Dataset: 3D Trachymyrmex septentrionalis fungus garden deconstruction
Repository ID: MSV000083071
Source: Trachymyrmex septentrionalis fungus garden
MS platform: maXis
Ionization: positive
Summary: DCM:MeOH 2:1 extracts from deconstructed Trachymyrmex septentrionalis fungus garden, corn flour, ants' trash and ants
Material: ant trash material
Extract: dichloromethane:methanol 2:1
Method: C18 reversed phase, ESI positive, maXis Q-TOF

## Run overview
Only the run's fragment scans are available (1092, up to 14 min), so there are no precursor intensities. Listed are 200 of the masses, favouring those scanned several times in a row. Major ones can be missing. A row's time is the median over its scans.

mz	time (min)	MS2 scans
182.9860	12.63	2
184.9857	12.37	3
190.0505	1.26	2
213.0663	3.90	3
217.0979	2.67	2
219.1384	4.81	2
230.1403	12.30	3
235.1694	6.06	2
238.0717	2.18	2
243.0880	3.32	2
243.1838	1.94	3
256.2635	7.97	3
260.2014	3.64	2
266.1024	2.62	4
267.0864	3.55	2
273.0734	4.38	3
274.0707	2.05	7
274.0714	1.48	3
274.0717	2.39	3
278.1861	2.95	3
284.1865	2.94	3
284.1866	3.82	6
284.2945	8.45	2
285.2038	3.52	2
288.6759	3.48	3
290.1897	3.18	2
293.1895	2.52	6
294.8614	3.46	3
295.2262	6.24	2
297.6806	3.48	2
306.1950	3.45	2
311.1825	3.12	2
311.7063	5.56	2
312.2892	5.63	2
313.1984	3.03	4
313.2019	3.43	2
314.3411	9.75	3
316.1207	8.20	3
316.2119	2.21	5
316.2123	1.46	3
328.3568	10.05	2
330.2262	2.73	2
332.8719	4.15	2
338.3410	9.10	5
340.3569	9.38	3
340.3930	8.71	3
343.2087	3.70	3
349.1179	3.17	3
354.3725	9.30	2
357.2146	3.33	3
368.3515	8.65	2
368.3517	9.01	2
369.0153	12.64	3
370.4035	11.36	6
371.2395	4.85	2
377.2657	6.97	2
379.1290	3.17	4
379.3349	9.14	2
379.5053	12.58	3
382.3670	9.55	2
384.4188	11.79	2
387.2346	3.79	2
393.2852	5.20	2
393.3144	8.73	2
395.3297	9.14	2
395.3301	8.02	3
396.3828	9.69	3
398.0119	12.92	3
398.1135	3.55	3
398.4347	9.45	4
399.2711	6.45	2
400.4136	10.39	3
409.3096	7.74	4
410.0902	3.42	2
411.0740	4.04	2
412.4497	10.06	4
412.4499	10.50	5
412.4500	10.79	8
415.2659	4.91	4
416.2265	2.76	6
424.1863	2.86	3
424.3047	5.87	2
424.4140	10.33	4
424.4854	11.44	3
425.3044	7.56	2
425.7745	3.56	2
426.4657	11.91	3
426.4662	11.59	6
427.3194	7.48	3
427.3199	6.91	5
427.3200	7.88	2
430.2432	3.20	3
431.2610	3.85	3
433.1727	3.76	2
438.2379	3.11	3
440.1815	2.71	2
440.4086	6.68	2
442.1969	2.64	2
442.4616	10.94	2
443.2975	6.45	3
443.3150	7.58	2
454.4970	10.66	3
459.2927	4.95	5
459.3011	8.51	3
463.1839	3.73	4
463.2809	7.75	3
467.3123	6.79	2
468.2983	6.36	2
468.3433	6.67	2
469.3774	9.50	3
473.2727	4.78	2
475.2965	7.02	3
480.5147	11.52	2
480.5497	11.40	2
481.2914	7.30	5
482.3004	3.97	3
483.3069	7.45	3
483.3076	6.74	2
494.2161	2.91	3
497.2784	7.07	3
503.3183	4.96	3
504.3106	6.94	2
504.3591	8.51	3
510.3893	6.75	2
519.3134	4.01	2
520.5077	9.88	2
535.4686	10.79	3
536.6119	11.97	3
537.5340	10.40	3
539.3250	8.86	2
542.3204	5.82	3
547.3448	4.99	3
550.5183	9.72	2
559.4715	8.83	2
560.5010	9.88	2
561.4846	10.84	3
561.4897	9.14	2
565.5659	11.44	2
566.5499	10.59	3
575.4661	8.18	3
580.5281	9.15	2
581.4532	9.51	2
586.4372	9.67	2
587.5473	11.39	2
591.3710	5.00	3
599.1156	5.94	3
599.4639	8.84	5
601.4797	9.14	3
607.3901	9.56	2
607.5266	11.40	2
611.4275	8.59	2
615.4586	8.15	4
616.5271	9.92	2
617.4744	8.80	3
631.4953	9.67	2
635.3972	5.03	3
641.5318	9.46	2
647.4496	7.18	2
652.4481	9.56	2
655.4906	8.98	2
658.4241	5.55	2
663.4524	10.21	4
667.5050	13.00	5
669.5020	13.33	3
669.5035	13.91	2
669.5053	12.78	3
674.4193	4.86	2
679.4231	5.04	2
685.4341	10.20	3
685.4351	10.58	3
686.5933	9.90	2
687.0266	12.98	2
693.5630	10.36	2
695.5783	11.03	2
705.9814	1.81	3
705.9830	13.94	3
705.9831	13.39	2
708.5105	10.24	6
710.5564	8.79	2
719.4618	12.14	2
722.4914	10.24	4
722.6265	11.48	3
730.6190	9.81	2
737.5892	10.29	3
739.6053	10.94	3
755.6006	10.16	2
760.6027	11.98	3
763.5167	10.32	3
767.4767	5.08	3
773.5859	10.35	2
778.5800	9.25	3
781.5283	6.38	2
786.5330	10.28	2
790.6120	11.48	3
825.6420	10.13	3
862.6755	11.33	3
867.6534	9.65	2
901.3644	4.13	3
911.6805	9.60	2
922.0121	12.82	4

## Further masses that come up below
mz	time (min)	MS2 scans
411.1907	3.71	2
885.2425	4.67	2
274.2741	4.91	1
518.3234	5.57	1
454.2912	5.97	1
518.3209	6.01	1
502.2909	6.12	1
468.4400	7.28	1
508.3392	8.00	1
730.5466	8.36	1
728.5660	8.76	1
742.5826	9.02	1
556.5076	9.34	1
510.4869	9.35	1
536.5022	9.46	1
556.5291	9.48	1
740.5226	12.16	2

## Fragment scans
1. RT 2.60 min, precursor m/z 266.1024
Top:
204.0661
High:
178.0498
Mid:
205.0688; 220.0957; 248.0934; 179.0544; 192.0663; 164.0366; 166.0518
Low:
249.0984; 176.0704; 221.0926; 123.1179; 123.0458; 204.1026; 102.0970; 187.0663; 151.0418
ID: [M+H]+ of C13H15NO5; best candidate, uncertain: Meyeroguilline A, O=C(O)CCCCN1Cc2c(O)cc(O)cc2C1=O. (p = 0.65).
Fragment ions: 178.0498 = C9H8NO3+ | 192.0663 = C10H10NO3+ | 204.0661 = C11H10NO3+ | 248.0934 = C13H14NO4+
Ranked candidates for C13H15NO5 [M+H]+: Meyeroguilline A, O=C(O)CCCCN1Cc2c(O)cc(O)cc2C1=O: 0.65 | other: 0.35

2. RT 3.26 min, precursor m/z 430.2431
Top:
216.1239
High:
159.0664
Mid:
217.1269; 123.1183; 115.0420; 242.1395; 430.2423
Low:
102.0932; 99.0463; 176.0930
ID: Likely COC(=O)CCC(=O)OCCN1C(C)(C)CC(OC(=O)CCC(=O)OC)CC1(C)C (C21H35NO8, [M+H]+). (p = 0.78). Likely class: Carboxylic acids and derivatives.
Fragment ions: 123.1183 = C9H15+ | 159.0664 = C7H11O4+ | 216.1239 = C10H18NO4+ | 242.1395 = C12H20NO4+ | 430.2423 = precursor
Ranked candidates for C21H35NO8 [M+H]+: COC(=O)CCC(=O)OCCN1C(C)(C)CC(OC(=O)CCC(=O)OC)CC1(C)C: 0.78 | other: 0.22

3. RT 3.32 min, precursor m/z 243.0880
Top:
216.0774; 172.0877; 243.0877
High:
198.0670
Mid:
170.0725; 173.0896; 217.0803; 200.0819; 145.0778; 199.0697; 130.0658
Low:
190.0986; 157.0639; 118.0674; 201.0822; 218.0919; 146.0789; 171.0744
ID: Neutral formula C12H10N4O2 ([M+H]+); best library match lumichrome, SMILES Cc1cc2nc3[nH]c(=O)[nH]c(=O)c3nc2cc1C. Compound class: Organoheterocyclic compounds > Pteridines and derivatives.
Fragment ions: 130.0658 = C9H8N+ | 170.0725 = C10H8N3+ | 172.0877 = C10H10N3+ | 198.0670 = C11H8N3O+ | 200.0819 = C11H10N3O+ | 216.0774 = C11H10N3O2+ | 243.0877 = precursor

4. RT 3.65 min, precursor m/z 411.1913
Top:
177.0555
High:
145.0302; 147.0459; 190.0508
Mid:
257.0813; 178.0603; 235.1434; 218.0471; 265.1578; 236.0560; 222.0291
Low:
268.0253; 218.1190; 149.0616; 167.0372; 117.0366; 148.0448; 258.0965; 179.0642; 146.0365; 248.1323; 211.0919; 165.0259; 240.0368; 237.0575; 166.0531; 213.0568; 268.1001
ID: Likely COc1cc(C=CC(=O)NCCCCNC(=O)C=Cc2ccc(O)cc2)ccc1O (C23H26N2O5, [M+H]+). (p = 0.75). Likely class: Cinnamic acids and derivatives.
Fragment ions: 177.0555 = C10H9O3+ feruloyl acylium | 190.0508 = C10H8NO3+ | 218.0471 = C11H8NO4+ | 218.1190 = C13H16NO2+ | 235.1434 = C13H19N2O2+ | 236.0560 = C11H10NO5+ | 257.0813 = C15H13O4+ | 265.1578 = C19H21O+
Ranked candidates for C23H26N2O5 [M+H]+: COc1cc(C=CC(=O)NCCCCNC(=O)C=Cc2ccc(O)cc2)ccc1O: 0.75 | other: 0.25

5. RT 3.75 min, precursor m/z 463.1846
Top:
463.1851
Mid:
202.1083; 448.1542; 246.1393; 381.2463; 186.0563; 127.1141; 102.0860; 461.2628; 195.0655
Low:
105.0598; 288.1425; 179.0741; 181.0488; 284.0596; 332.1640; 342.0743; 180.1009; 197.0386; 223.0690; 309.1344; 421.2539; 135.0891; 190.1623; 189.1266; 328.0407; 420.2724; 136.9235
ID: [M+Na]+ of C24H28N2O6; probably Diferuloyl putrescine, COc1cc(C=CC(=O)NCCCCNC(=O)C=Cc2ccc(O)c(OC)c2)ccc1O or a near isomer. (p = 0.76). Likely class: Cinnamic acids and derivatives. This ion alone may not settle the call.
Fragment ions: 135.0891 = C6H12N2Na+ | 179.0741 = C13H9N+• | 180.1009 = C8H15NNaO2+ | 181.0488 = C7H10NaO4+ | 186.0563 = C11H8NO2+ | 189.1266 = C11H18NaO+ | 195.0655 = C10H11O4+ | 202.1083 = C9H16NO4+ | 223.0690 = C8H12N2NaO4+ | 309.1344 = C16H21O6+ | 463.1851 = precursor

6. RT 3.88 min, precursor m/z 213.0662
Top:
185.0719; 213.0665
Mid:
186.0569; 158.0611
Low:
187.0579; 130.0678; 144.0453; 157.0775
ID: Level 2: 2-Amino-3H-phenoxazin-3-one | C12H8N2O2 | [M+H]+ | Nc1cc2nc3ccccc3oc-2cc1=O. Compound class: Organoheterocyclic compounds / Benzoxazines.
Fragment ions: 144.0453 = C9H6NO+ | 157.0775 = C10H9N2+ | 158.0611 = C10H8NO+ | 185.0719 = C11H9N2O+ | 186.0569 = C11H8NO2+ | 213.0665 = precursor

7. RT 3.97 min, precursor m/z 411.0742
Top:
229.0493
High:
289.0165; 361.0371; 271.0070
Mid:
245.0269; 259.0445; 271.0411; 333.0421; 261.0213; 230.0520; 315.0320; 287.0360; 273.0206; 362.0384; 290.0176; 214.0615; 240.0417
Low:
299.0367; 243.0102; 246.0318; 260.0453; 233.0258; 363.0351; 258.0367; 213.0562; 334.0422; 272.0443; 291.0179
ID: Tentatively COC(=O)C1(O)c2c(oc3cc(C)cc(O)c3c2=O)CC1SCC(O)C(=O)O or a related isomer (C18H18O9S, [M+H]+). (p = 0.51). Likely class: Benzopyrans.
Fragment ions: 229.0493 = C13H9O4+ | 243.0102 = C13H7O3S+ | 245.0269 = C13H9O3S+ | 261.0213 = C13H9O4S+ | 289.0165 = C14H9O5S+ | 299.0367 = C16H11O4S+ | 315.0320 = C16H11O5S+ | 333.0421 = C16H13O6S+ | 361.0371 = C17H13O7S+
Ranked candidates for C18H18O9S [M+H]+: COC(=O)C1(O)c2c(oc3cc(C)cc(O)c3c2=O)CC1SCC(O)C(=O)O: 0.21 | other: 0.79

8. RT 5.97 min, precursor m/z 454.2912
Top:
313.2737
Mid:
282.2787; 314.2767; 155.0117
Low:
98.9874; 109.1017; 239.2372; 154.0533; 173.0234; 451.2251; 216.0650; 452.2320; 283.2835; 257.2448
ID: Level 3: LPE 16:0 | C21H44NO7P | [M+H]+.
Fragment ions: 155.0117 = C3H8O5P+ | 282.2787 = C18H36NO+ | 313.2737 = C19H37O3+

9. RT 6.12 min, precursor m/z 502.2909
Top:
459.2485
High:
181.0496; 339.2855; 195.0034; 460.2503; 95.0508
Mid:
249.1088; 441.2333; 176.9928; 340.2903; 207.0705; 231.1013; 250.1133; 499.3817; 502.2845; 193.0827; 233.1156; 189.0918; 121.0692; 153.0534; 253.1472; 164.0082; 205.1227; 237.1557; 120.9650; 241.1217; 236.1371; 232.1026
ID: Probably LPE 18:1, C23H46NO7P, as [M+Na]+. (p = 0.75).
Fragment ions: 153.0534 = C6H10NaO3+ | 164.0082 = C2H8NNaO4P+ | 176.9928 = C3H7NaO5P+ | 181.0496 = C9H9O4+ | 189.0918 = C12H13O2+ | 195.0034 = C3H9NaO6P+ | 205.1227 = C13H17O2+ | 459.2485 = C21H41NaO7P+

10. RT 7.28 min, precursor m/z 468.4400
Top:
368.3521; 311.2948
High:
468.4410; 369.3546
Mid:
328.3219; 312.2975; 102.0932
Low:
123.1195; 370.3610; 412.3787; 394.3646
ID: Tentatively CCCCCCCCCCCCCCCCCC(=O)OCCN1C(C)(C)CC(O)CC1(C)C or a related isomer (C29H57NO3, [M+H]+). (p = 0.63). Likely class: Fatty Acyls.
Fragment ions: 311.2948 = C20H39O2+ | 328.3219 = C20H42NO2+ | 368.3521 = C23H46NO2+ | 468.4410 = precursor

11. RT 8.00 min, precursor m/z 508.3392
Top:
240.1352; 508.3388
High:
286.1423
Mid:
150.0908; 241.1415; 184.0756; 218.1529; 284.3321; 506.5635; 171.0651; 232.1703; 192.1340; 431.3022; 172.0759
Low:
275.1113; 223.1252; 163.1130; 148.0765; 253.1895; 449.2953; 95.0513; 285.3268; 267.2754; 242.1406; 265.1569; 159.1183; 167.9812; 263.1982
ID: [M+Na]+ of C30H47NO4; best candidate, uncertain: Melearoride A, CCCCCC1CCC(C)CCCCC(=O)N(C)C(Cc2ccc(OCC=C(C)C)cc2)C(=O)O1. This ion alone may not settle the call. (p = 0.70).
Fragment ions: 148.0765 = C9H10NO+ | 150.0908 = C9H12NO+ | 163.1130 = C11H15O+ | 171.0651 = C8H11O4+ | 172.0759 = C11H10NO+ | 184.0756 = C12H10NO+ | 218.1529 = C12H21NNaO+ | 232.1703 = C15H22NO+ | 240.1352 = C14H19NNaO+ | 265.1569 = C17H22NaO+ | 284.3321 = C19H42N+ | 286.1423 = C15H21NNaO3+ | 508.3388 = precursor

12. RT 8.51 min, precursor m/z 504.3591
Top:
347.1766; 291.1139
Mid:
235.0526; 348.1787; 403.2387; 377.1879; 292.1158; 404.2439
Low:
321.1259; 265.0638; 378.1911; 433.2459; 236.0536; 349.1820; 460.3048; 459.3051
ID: [M+NH4]+ of C30H47O3P; best candidate, uncertain: bis(2,4-ditert-butylphenyl) ethyl phosphite, CCOP(Oc1ccc(C(C)(C)C)cc1C(C)(C)C)Oc1ccc(C(C)(C)C)cc1C(C)(C)C. A better scan would help confirm this. (p = 0.58).
Fragment ions: 235.0526 = C12H12O3P+ | 291.1139 = C16H20O3P+ | 347.1766 = C20H28O3P+ | 403.2387 = C24H36O3P+
Ranked candidates for C30H47O3P [M+NH4]+: bis(2,4-ditert-butylphenyl) ethyl phosphite, CCOP(Oc1ccc(C(C)(C)C)cc1C(C)(C)C)Oc1ccc(C(C)(C)C)cc1C(C)(C)C: 0.58 | other: 0.42

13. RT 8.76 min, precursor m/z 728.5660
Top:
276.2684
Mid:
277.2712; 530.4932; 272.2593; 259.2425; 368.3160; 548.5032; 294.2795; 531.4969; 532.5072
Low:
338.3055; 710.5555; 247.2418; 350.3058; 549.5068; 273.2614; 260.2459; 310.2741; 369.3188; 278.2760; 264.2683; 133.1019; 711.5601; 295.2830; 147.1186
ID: [M+H]+ of HexCer 35:2;O3, C41H77NO9. (p = 0.96).
Fragment ions: 259.2425 = C19H31+ | 272.2593 = C16H34NO2+ | 276.2684 = C19H34N+ | 294.2795 = C19H36NO+ | 338.3055 = C21H40NO2+ | 368.3160 = C22H42NO3+ | 530.4932 = C35H64NO2+ | 532.5072 = C35H66NO2+ | 548.5032 = C35H66NO3+ | 710.5555 = C41H76NO8+

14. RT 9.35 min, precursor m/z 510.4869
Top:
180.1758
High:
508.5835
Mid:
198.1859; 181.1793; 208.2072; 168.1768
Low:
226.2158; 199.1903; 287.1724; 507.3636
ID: Tentatively the lipid Cer 32:1;O2 (C32H63NO3, [M+H]+). A better scan would help confirm this. (p = 0.68).
Fragment ions: 180.1758 = C12H22N+ | 198.1859 = C12H24NO+ | 208.2072 = C14H26N+

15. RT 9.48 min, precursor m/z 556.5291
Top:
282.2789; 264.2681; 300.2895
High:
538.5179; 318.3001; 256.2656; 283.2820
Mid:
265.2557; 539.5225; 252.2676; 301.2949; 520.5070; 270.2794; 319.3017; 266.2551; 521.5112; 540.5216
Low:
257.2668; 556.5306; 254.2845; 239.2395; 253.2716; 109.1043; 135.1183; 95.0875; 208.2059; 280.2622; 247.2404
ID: Probably Cer 34:0;O3, C34H69NO4, as [M+H]+. (p = 0.80).
Fragment ions: 254.2845 = C17H36N+ | 256.2656 = C16H34NO+ | 264.2681 = C18H34N+ | 270.2794 = C17H36NO+ | 282.2789 = C18H36NO+ | 300.2895 = C18H38NO2+ | 318.3001 = C18H40NO3+ | 538.5179 = C34H68NO3+ | 556.5306 = precursor

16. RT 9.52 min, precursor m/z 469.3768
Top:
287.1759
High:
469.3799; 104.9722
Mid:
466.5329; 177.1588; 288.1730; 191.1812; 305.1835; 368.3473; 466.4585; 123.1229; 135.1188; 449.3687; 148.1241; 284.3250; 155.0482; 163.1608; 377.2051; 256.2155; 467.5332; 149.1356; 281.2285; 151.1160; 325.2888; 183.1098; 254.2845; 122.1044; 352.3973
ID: [M+Na]+ of C26H55O3P; probably ditridecyl hydrogen phosphite, CCCCCCCCCCCCCOP(O)OCCCCCCCCCCCCC or a near isomer. (p = 0.72).
Fragment ions: 104.9722 = H3NaO3P+ | 191.1812 = C14H23+ | 287.1759 = C13H29NaO3P+ | 469.3799 = precursor

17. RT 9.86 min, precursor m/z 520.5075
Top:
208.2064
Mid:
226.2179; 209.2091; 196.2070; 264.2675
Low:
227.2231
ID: Probably Cer 34:1;O2, C34H67NO3, as [M+H-H2O]+. (p = 0.78).
Fragment ions: 196.2070 = C13H26N+ | 208.2064 = C14H26N+ | 226.2179 = C14H28NO+

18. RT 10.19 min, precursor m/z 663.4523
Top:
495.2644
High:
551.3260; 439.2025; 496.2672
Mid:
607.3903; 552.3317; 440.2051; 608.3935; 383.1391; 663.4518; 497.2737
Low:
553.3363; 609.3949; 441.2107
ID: [M+H]+ of Tris(2,4-di-tert-butylphenyl)phosphate (C42H63O4P); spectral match. CC(C)(C)c1ccc(OP(=O)(Oc2ccc(C(C)(C)C)cc2C(C)(C)C)Oc2ccc(C(C)(C)C)cc2C(C)(C)C)c(C(C)(C)C)c1. Class: Organic phosphoric acids and derivatives.
Fragment ions: 439.2025 = C26H32O4P+ | 495.2644 = C30H40O4P+ | 607.3903 = C38H56O4P+ | 663.4518 = precursor

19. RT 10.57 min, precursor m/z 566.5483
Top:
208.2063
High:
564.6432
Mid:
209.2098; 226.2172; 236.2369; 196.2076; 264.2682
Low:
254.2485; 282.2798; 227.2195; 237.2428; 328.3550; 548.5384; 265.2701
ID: Tentatively the lipid Cer 36:1;O2 (C36H71NO3, [M+H]+). (p = 0.61).
Fragment ions: 196.2076 = C13H26N+ | 208.2063 = C14H26N+ | 226.2172 = C14H28NO+ | 236.2369 = C16H30N+ | 264.2682 = C18H34N+

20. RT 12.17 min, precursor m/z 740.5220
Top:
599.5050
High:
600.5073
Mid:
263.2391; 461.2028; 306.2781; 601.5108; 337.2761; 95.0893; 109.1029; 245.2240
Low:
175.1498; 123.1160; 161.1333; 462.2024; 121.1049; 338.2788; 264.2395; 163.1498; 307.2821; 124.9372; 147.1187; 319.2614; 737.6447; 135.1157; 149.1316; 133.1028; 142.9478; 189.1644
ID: [M+H]+ of PE 36:4, C41H74NO8P (rule-based lipid annotation).
Fragment ions: 175.1498 = C13H19+ | 263.2391 = C18H31O+ | 306.2781 = C20H36NO+ | 337.2761 = C21H37O3+ | 599.5050 = C39H67O4+

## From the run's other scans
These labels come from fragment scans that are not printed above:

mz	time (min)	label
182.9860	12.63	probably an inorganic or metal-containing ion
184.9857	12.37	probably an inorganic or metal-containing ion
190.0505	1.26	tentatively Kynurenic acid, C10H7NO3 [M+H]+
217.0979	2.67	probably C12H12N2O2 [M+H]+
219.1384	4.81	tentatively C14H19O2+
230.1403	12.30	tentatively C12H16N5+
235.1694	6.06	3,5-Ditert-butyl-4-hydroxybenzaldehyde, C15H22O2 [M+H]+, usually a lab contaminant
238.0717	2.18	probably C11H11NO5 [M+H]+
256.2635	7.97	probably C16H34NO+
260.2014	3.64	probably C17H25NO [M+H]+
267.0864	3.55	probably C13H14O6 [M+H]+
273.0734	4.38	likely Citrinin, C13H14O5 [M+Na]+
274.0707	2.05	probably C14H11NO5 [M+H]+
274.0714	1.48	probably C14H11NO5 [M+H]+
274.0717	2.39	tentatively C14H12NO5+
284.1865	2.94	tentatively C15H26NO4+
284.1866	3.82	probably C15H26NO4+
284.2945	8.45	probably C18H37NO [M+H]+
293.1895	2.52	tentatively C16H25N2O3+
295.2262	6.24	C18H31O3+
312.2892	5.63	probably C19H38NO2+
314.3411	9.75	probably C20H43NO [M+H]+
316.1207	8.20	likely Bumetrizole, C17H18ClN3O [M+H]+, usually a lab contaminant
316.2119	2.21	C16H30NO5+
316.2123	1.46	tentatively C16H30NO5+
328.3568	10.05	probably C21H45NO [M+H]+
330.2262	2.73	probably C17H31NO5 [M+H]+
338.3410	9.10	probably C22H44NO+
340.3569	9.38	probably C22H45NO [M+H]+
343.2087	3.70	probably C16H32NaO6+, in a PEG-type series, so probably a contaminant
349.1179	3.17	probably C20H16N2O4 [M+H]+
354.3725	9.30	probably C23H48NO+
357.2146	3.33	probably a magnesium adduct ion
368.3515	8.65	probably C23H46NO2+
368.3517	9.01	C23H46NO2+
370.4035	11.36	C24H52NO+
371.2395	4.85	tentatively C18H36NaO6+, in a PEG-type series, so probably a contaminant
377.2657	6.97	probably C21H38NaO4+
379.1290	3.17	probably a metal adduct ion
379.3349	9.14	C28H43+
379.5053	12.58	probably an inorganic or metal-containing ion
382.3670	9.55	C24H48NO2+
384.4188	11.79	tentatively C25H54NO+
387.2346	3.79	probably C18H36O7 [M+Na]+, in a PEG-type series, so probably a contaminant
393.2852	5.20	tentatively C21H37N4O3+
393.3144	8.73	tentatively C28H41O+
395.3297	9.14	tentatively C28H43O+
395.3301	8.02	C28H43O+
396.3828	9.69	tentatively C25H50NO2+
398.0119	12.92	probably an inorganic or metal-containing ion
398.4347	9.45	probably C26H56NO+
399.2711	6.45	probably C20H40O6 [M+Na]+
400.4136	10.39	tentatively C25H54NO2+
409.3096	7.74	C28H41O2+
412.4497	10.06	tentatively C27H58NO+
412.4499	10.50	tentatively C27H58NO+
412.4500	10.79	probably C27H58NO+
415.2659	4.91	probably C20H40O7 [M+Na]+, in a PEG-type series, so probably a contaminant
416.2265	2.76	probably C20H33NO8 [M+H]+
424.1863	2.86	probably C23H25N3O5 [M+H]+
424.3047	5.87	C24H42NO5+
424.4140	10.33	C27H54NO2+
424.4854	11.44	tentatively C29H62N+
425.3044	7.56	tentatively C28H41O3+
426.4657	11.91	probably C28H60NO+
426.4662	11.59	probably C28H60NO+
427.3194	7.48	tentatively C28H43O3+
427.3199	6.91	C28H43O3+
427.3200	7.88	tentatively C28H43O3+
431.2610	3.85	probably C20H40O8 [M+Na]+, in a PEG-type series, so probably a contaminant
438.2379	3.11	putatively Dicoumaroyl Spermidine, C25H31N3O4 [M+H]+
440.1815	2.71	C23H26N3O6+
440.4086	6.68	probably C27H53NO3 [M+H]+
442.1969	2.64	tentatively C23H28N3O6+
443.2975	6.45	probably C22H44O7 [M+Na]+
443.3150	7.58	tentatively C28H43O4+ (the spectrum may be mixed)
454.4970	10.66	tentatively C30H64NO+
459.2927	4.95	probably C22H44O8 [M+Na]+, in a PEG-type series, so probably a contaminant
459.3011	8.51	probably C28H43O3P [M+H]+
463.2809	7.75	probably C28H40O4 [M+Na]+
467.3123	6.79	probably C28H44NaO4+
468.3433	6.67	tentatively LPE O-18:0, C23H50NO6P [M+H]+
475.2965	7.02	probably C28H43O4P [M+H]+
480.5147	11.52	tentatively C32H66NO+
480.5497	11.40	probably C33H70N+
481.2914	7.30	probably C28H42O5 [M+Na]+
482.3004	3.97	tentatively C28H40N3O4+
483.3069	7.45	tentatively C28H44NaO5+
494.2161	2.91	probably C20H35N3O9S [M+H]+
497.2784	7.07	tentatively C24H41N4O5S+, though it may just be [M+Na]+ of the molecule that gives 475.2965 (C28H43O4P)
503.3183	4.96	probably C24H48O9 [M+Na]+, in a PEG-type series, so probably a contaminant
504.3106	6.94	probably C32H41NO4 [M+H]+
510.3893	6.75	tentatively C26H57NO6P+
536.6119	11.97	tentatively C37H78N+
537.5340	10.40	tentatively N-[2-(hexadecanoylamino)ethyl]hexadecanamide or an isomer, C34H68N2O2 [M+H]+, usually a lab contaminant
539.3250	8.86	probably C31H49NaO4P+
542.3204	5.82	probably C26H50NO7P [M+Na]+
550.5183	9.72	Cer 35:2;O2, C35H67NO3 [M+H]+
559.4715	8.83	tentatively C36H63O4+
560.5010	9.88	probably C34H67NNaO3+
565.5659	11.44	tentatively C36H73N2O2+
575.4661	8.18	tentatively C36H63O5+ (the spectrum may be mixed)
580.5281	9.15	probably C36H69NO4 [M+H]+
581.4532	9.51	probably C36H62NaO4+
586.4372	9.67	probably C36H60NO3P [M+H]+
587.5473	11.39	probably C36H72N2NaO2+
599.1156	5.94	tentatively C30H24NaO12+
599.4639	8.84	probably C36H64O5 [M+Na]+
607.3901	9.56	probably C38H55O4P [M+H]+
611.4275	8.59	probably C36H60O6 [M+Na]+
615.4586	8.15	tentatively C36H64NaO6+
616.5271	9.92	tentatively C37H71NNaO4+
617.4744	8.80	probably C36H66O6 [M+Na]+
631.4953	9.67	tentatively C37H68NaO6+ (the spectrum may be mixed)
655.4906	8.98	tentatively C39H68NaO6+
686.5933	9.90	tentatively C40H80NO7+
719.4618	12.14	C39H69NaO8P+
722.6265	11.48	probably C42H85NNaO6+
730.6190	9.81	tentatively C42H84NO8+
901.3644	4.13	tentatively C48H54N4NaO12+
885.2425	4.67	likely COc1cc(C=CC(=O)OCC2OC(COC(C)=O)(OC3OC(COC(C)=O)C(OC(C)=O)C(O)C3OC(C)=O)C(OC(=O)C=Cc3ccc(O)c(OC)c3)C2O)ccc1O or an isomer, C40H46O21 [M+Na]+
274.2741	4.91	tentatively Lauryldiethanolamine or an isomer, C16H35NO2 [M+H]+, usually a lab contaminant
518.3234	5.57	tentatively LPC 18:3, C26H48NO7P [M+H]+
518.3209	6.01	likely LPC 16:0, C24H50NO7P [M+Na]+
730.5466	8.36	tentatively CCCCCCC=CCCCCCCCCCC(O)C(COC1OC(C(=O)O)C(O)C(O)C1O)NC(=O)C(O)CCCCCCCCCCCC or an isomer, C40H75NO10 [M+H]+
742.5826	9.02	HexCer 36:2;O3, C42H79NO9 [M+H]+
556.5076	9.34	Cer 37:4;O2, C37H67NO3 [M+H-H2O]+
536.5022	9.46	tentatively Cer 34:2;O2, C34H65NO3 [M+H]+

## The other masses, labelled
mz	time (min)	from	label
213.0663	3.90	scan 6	putatively 2-Amino-3H-phenoxazin-3-one, C12H8N2O2 [M+H]+
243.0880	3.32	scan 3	putatively lumichrome, C12H10N4O2 [M+H]+
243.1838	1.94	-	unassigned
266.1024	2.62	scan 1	tentatively Meyeroguilline A, C13H15NO5 [M+H]+
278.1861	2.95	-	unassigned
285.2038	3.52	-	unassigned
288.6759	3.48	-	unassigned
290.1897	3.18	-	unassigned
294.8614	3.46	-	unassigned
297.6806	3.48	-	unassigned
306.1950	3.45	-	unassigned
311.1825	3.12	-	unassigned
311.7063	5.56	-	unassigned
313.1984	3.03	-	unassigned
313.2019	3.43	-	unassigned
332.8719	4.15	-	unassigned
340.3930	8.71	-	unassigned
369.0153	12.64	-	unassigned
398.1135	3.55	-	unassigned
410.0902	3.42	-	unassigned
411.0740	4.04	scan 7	tentatively COC(=O)C1(O)c2c(oc3cc(C)cc(O)c3c2=O)CC1SCC(O)C(=O)O or an isomer, C18H18O9S [M+H]+
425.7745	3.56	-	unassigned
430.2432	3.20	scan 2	likely COC(=O)CCC(=O)OCCN1C(C)(C)CC(OC(=O)CCC(=O)OC)CC1(C)C, C21H35NO8 [M+H]+, usually a lab contaminant
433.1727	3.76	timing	probably [M+Na]+ of the molecule that gives 411.1907 (C23H26N2O5)
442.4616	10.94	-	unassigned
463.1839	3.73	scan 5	likely Diferuloyl putrescine or an isomer, C24H28N2O6 [M+Na]+
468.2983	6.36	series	likely a PEG-type polymer or detergent, one of a series with steps of C2H4O
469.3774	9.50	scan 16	likely ditridecyl hydrogen phosphite or an isomer, C26H55O3P [M+Na]+, usually a lab contaminant
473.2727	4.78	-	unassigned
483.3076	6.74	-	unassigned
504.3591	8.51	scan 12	tentatively bis(2,4-ditert-butylphenyl) ethyl phosphite, C30H47O3P [M+NH4]+, usually a lab contaminant
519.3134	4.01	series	likely a PEG-type polymer or detergent, one of a series with steps of C2H4O
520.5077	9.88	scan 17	likely Cer 34:1;O2, C34H67NO3 [M+H-H2O]+
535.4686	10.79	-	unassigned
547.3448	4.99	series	likely a PEG-type polymer or detergent, one of a series with steps of C2H4O
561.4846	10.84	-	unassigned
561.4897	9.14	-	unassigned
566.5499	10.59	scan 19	tentatively Cer 36:1;O2, C36H71NO3 [M+H]+
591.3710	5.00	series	likely a PEG-type polymer or detergent, one of a series with steps of C2H4O
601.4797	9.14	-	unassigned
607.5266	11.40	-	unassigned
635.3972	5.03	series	likely a PEG-type polymer or detergent, one of a series with steps of C2H4O
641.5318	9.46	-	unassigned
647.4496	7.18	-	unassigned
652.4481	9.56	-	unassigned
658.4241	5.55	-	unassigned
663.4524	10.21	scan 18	putatively Tris(2,4-di-tert-butylphenyl)phosphate, C42H63O4P [M+H]+, usually a lab contaminant
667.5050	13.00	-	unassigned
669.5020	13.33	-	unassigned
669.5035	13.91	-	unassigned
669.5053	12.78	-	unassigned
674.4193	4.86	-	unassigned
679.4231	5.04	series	likely a PEG-type polymer or detergent, one of a series with steps of C2H4O
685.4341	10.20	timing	probably [M+Na]+ of the molecule that gives 663.4524 (putatively Tris(2,4-di-tert-butylphenyl)phosphate), usually a lab contaminant
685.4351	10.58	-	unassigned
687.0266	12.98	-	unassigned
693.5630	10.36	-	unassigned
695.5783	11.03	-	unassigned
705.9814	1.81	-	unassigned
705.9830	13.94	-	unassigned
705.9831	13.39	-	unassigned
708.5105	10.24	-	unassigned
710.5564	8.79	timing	probably [M+H-H2O]+ of the molecule that gives 728.5660 (HexCer 35:2;O3)
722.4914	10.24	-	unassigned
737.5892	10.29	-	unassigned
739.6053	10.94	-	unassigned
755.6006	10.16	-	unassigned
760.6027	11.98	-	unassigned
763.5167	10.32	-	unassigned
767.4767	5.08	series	likely a PEG-type polymer or detergent, one of a series with steps of C2H4O
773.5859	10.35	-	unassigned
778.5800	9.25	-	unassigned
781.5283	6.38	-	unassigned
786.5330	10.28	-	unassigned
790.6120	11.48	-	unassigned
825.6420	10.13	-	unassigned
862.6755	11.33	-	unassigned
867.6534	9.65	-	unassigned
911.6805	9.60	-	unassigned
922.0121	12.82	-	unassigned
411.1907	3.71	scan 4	likely COc1cc(C=CC(=O)NCCCCNC(=O)C=Cc2ccc(O)cc2)ccc1O, C23H26N2O5 [M+H]+
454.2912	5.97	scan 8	LPE 16:0, C21H44NO7P [M+H]+
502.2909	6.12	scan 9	likely LPE 18:1, C23H46NO7P [M+Na]+
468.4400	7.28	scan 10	tentatively CCCCCCCCCCCCCCCCCC(=O)OCCN1C(C)(C)CC(O)CC1(C)C or an isomer, C29H57NO3 [M+H]+, usually a lab contaminant
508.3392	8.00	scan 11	tentatively Melearoride A, C30H47NO4 [M+Na]+
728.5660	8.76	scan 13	HexCer 35:2;O3, C41H77NO9 [M+H]+
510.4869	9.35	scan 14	tentatively Cer 32:1;O2, C32H63NO3 [M+H]+
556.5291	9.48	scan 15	likely Cer 34:0;O3, C34H69NO4 [M+H]+
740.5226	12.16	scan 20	PE 36:4, C41H74NO8P [M+H]+

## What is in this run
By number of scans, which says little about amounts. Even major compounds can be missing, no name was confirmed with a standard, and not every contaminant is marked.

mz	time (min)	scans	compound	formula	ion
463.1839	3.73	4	likely Diferuloyl putrescine or an isomer	C24H28N2O6	[M+Na]+
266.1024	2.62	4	tentatively Meyeroguilline A	C13H15NO5	[M+H]+
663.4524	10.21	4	putatively Tris(2,4-di-tert-butylphenyl)phosphate, usually a lab contaminant	C42H63O4P	[M+H]+
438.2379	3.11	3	putatively Dicoumaroyl Spermidine	C25H31N3O4	[M+H]+
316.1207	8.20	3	likely Bumetrizole, usually a lab contaminant	C17H18ClN3O	[M+H]+
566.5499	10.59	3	tentatively Cer 36:1;O2	C36H71NO3	[M+H]+
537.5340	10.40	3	tentatively N-[2-(hexadecanoylamino)ethyl]hexadecanamide or an isomer, usually a lab contaminant	C34H68N2O2	[M+H]+
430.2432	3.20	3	likely COC(=O)CCC(=O)OCCN1C(C)(C)CC(OC(=O)CCC(=O)OC)CC1(C)C, usually a lab contaminant	C21H35NO8	[M+H]+
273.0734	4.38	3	likely Citrinin	C13H14O5	[M+Na]+
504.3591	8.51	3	tentatively bis(2,4-ditert-butylphenyl) ethyl phosphite, usually a lab contaminant	C30H47O3P	[M+NH4]+
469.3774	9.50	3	likely ditridecyl hydrogen phosphite or an isomer, usually a lab contaminant	C26H55O3P	[M+Na]+
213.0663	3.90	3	putatively 2-Amino-3H-phenoxazin-3-one	C12H8N2O2	[M+H]+
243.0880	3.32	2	putatively lumichrome	C12H10N4O2	[M+H]+
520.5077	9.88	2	likely Cer 34:1;O2	C34H67NO3	[M+H-H2O]+
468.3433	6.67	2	tentatively LPE O-18:0	C23H50NO6P	[M+H]+
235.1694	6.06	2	3,5-Ditert-butyl-4-hydroxybenzaldehyde, usually a lab contaminant	C15H22O2	[M+H]+
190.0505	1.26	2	tentatively Kynurenic acid	C10H7NO3	[M+H]+
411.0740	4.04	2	tentatively COC(=O)C1(O)c2c(oc3cc(C)cc(O)c3c2=O)CC1SCC(O)C(=O)O or an isomer	C18H18O9S	[M+H]+
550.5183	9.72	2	Cer 35:2;O2	C35H67NO3	[M+H]+
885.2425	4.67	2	likely COc1cc(C=CC(=O)OCC2OC(COC(C)=O)(OC3OC(COC(C)=O)C(OC(C)=O)C(O)C3OC(C)=O)C(OC(=O)C=Cc3ccc(O)c(OC)c3)C2O)ccc1O or an isomer	C40H46O21	[M+Na]+
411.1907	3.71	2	likely COc1cc(C=CC(=O)NCCCCNC(=O)C=Cc2ccc(O)cc2)ccc1O	C23H26N2O5	[M+H]+
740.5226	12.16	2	PE 36:4	C41H74NO8P	[M+H]+
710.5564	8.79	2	HexCer 35:2;O3	C41H77NO9	probably [M+H-H2O]+
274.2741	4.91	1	tentatively Lauryldiethanolamine or an isomer, usually a lab contaminant	C16H35NO2	[M+H]+
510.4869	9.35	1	tentatively Cer 32:1;O2	C32H63NO3	[M+H]+
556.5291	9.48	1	likely Cer 34:0;O3	C34H69NO4	[M+H]+
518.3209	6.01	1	likely LPC 16:0	C24H50NO7P	[M+Na]+
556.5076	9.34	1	Cer 37:4;O2	C37H67NO3	[M+H-H2O]+
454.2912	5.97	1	LPE 16:0	C21H44NO7P	[M+H]+
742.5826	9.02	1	HexCer 36:2;O3	C42H79NO9	[M+H]+
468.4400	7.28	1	tentatively CCCCCCCCCCCCCCCCCC(=O)OCCN1C(C)(C)CC(O)CC1(C)C or an isomer, usually a lab contaminant	C29H57NO3	[M+H]+
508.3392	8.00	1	tentatively Melearoride A	C30H47NO4	[M+Na]+
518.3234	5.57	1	tentatively LPC 18:3	C26H48NO7P	[M+H]+
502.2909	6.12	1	likely LPE 18:1	C23H46NO7P	[M+Na]+
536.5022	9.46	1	tentatively Cer 34:2;O2	C34H65NO3	[M+H]+
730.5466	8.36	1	tentatively CCCCCCC=CCCCCCCCCCC(O)C(COC1OC(C(=O)O)C(O)C(O)C1O)NC(=O)C(O)CCCCCCCCCCCC or an isomer	C40H75NO10	[M+H]+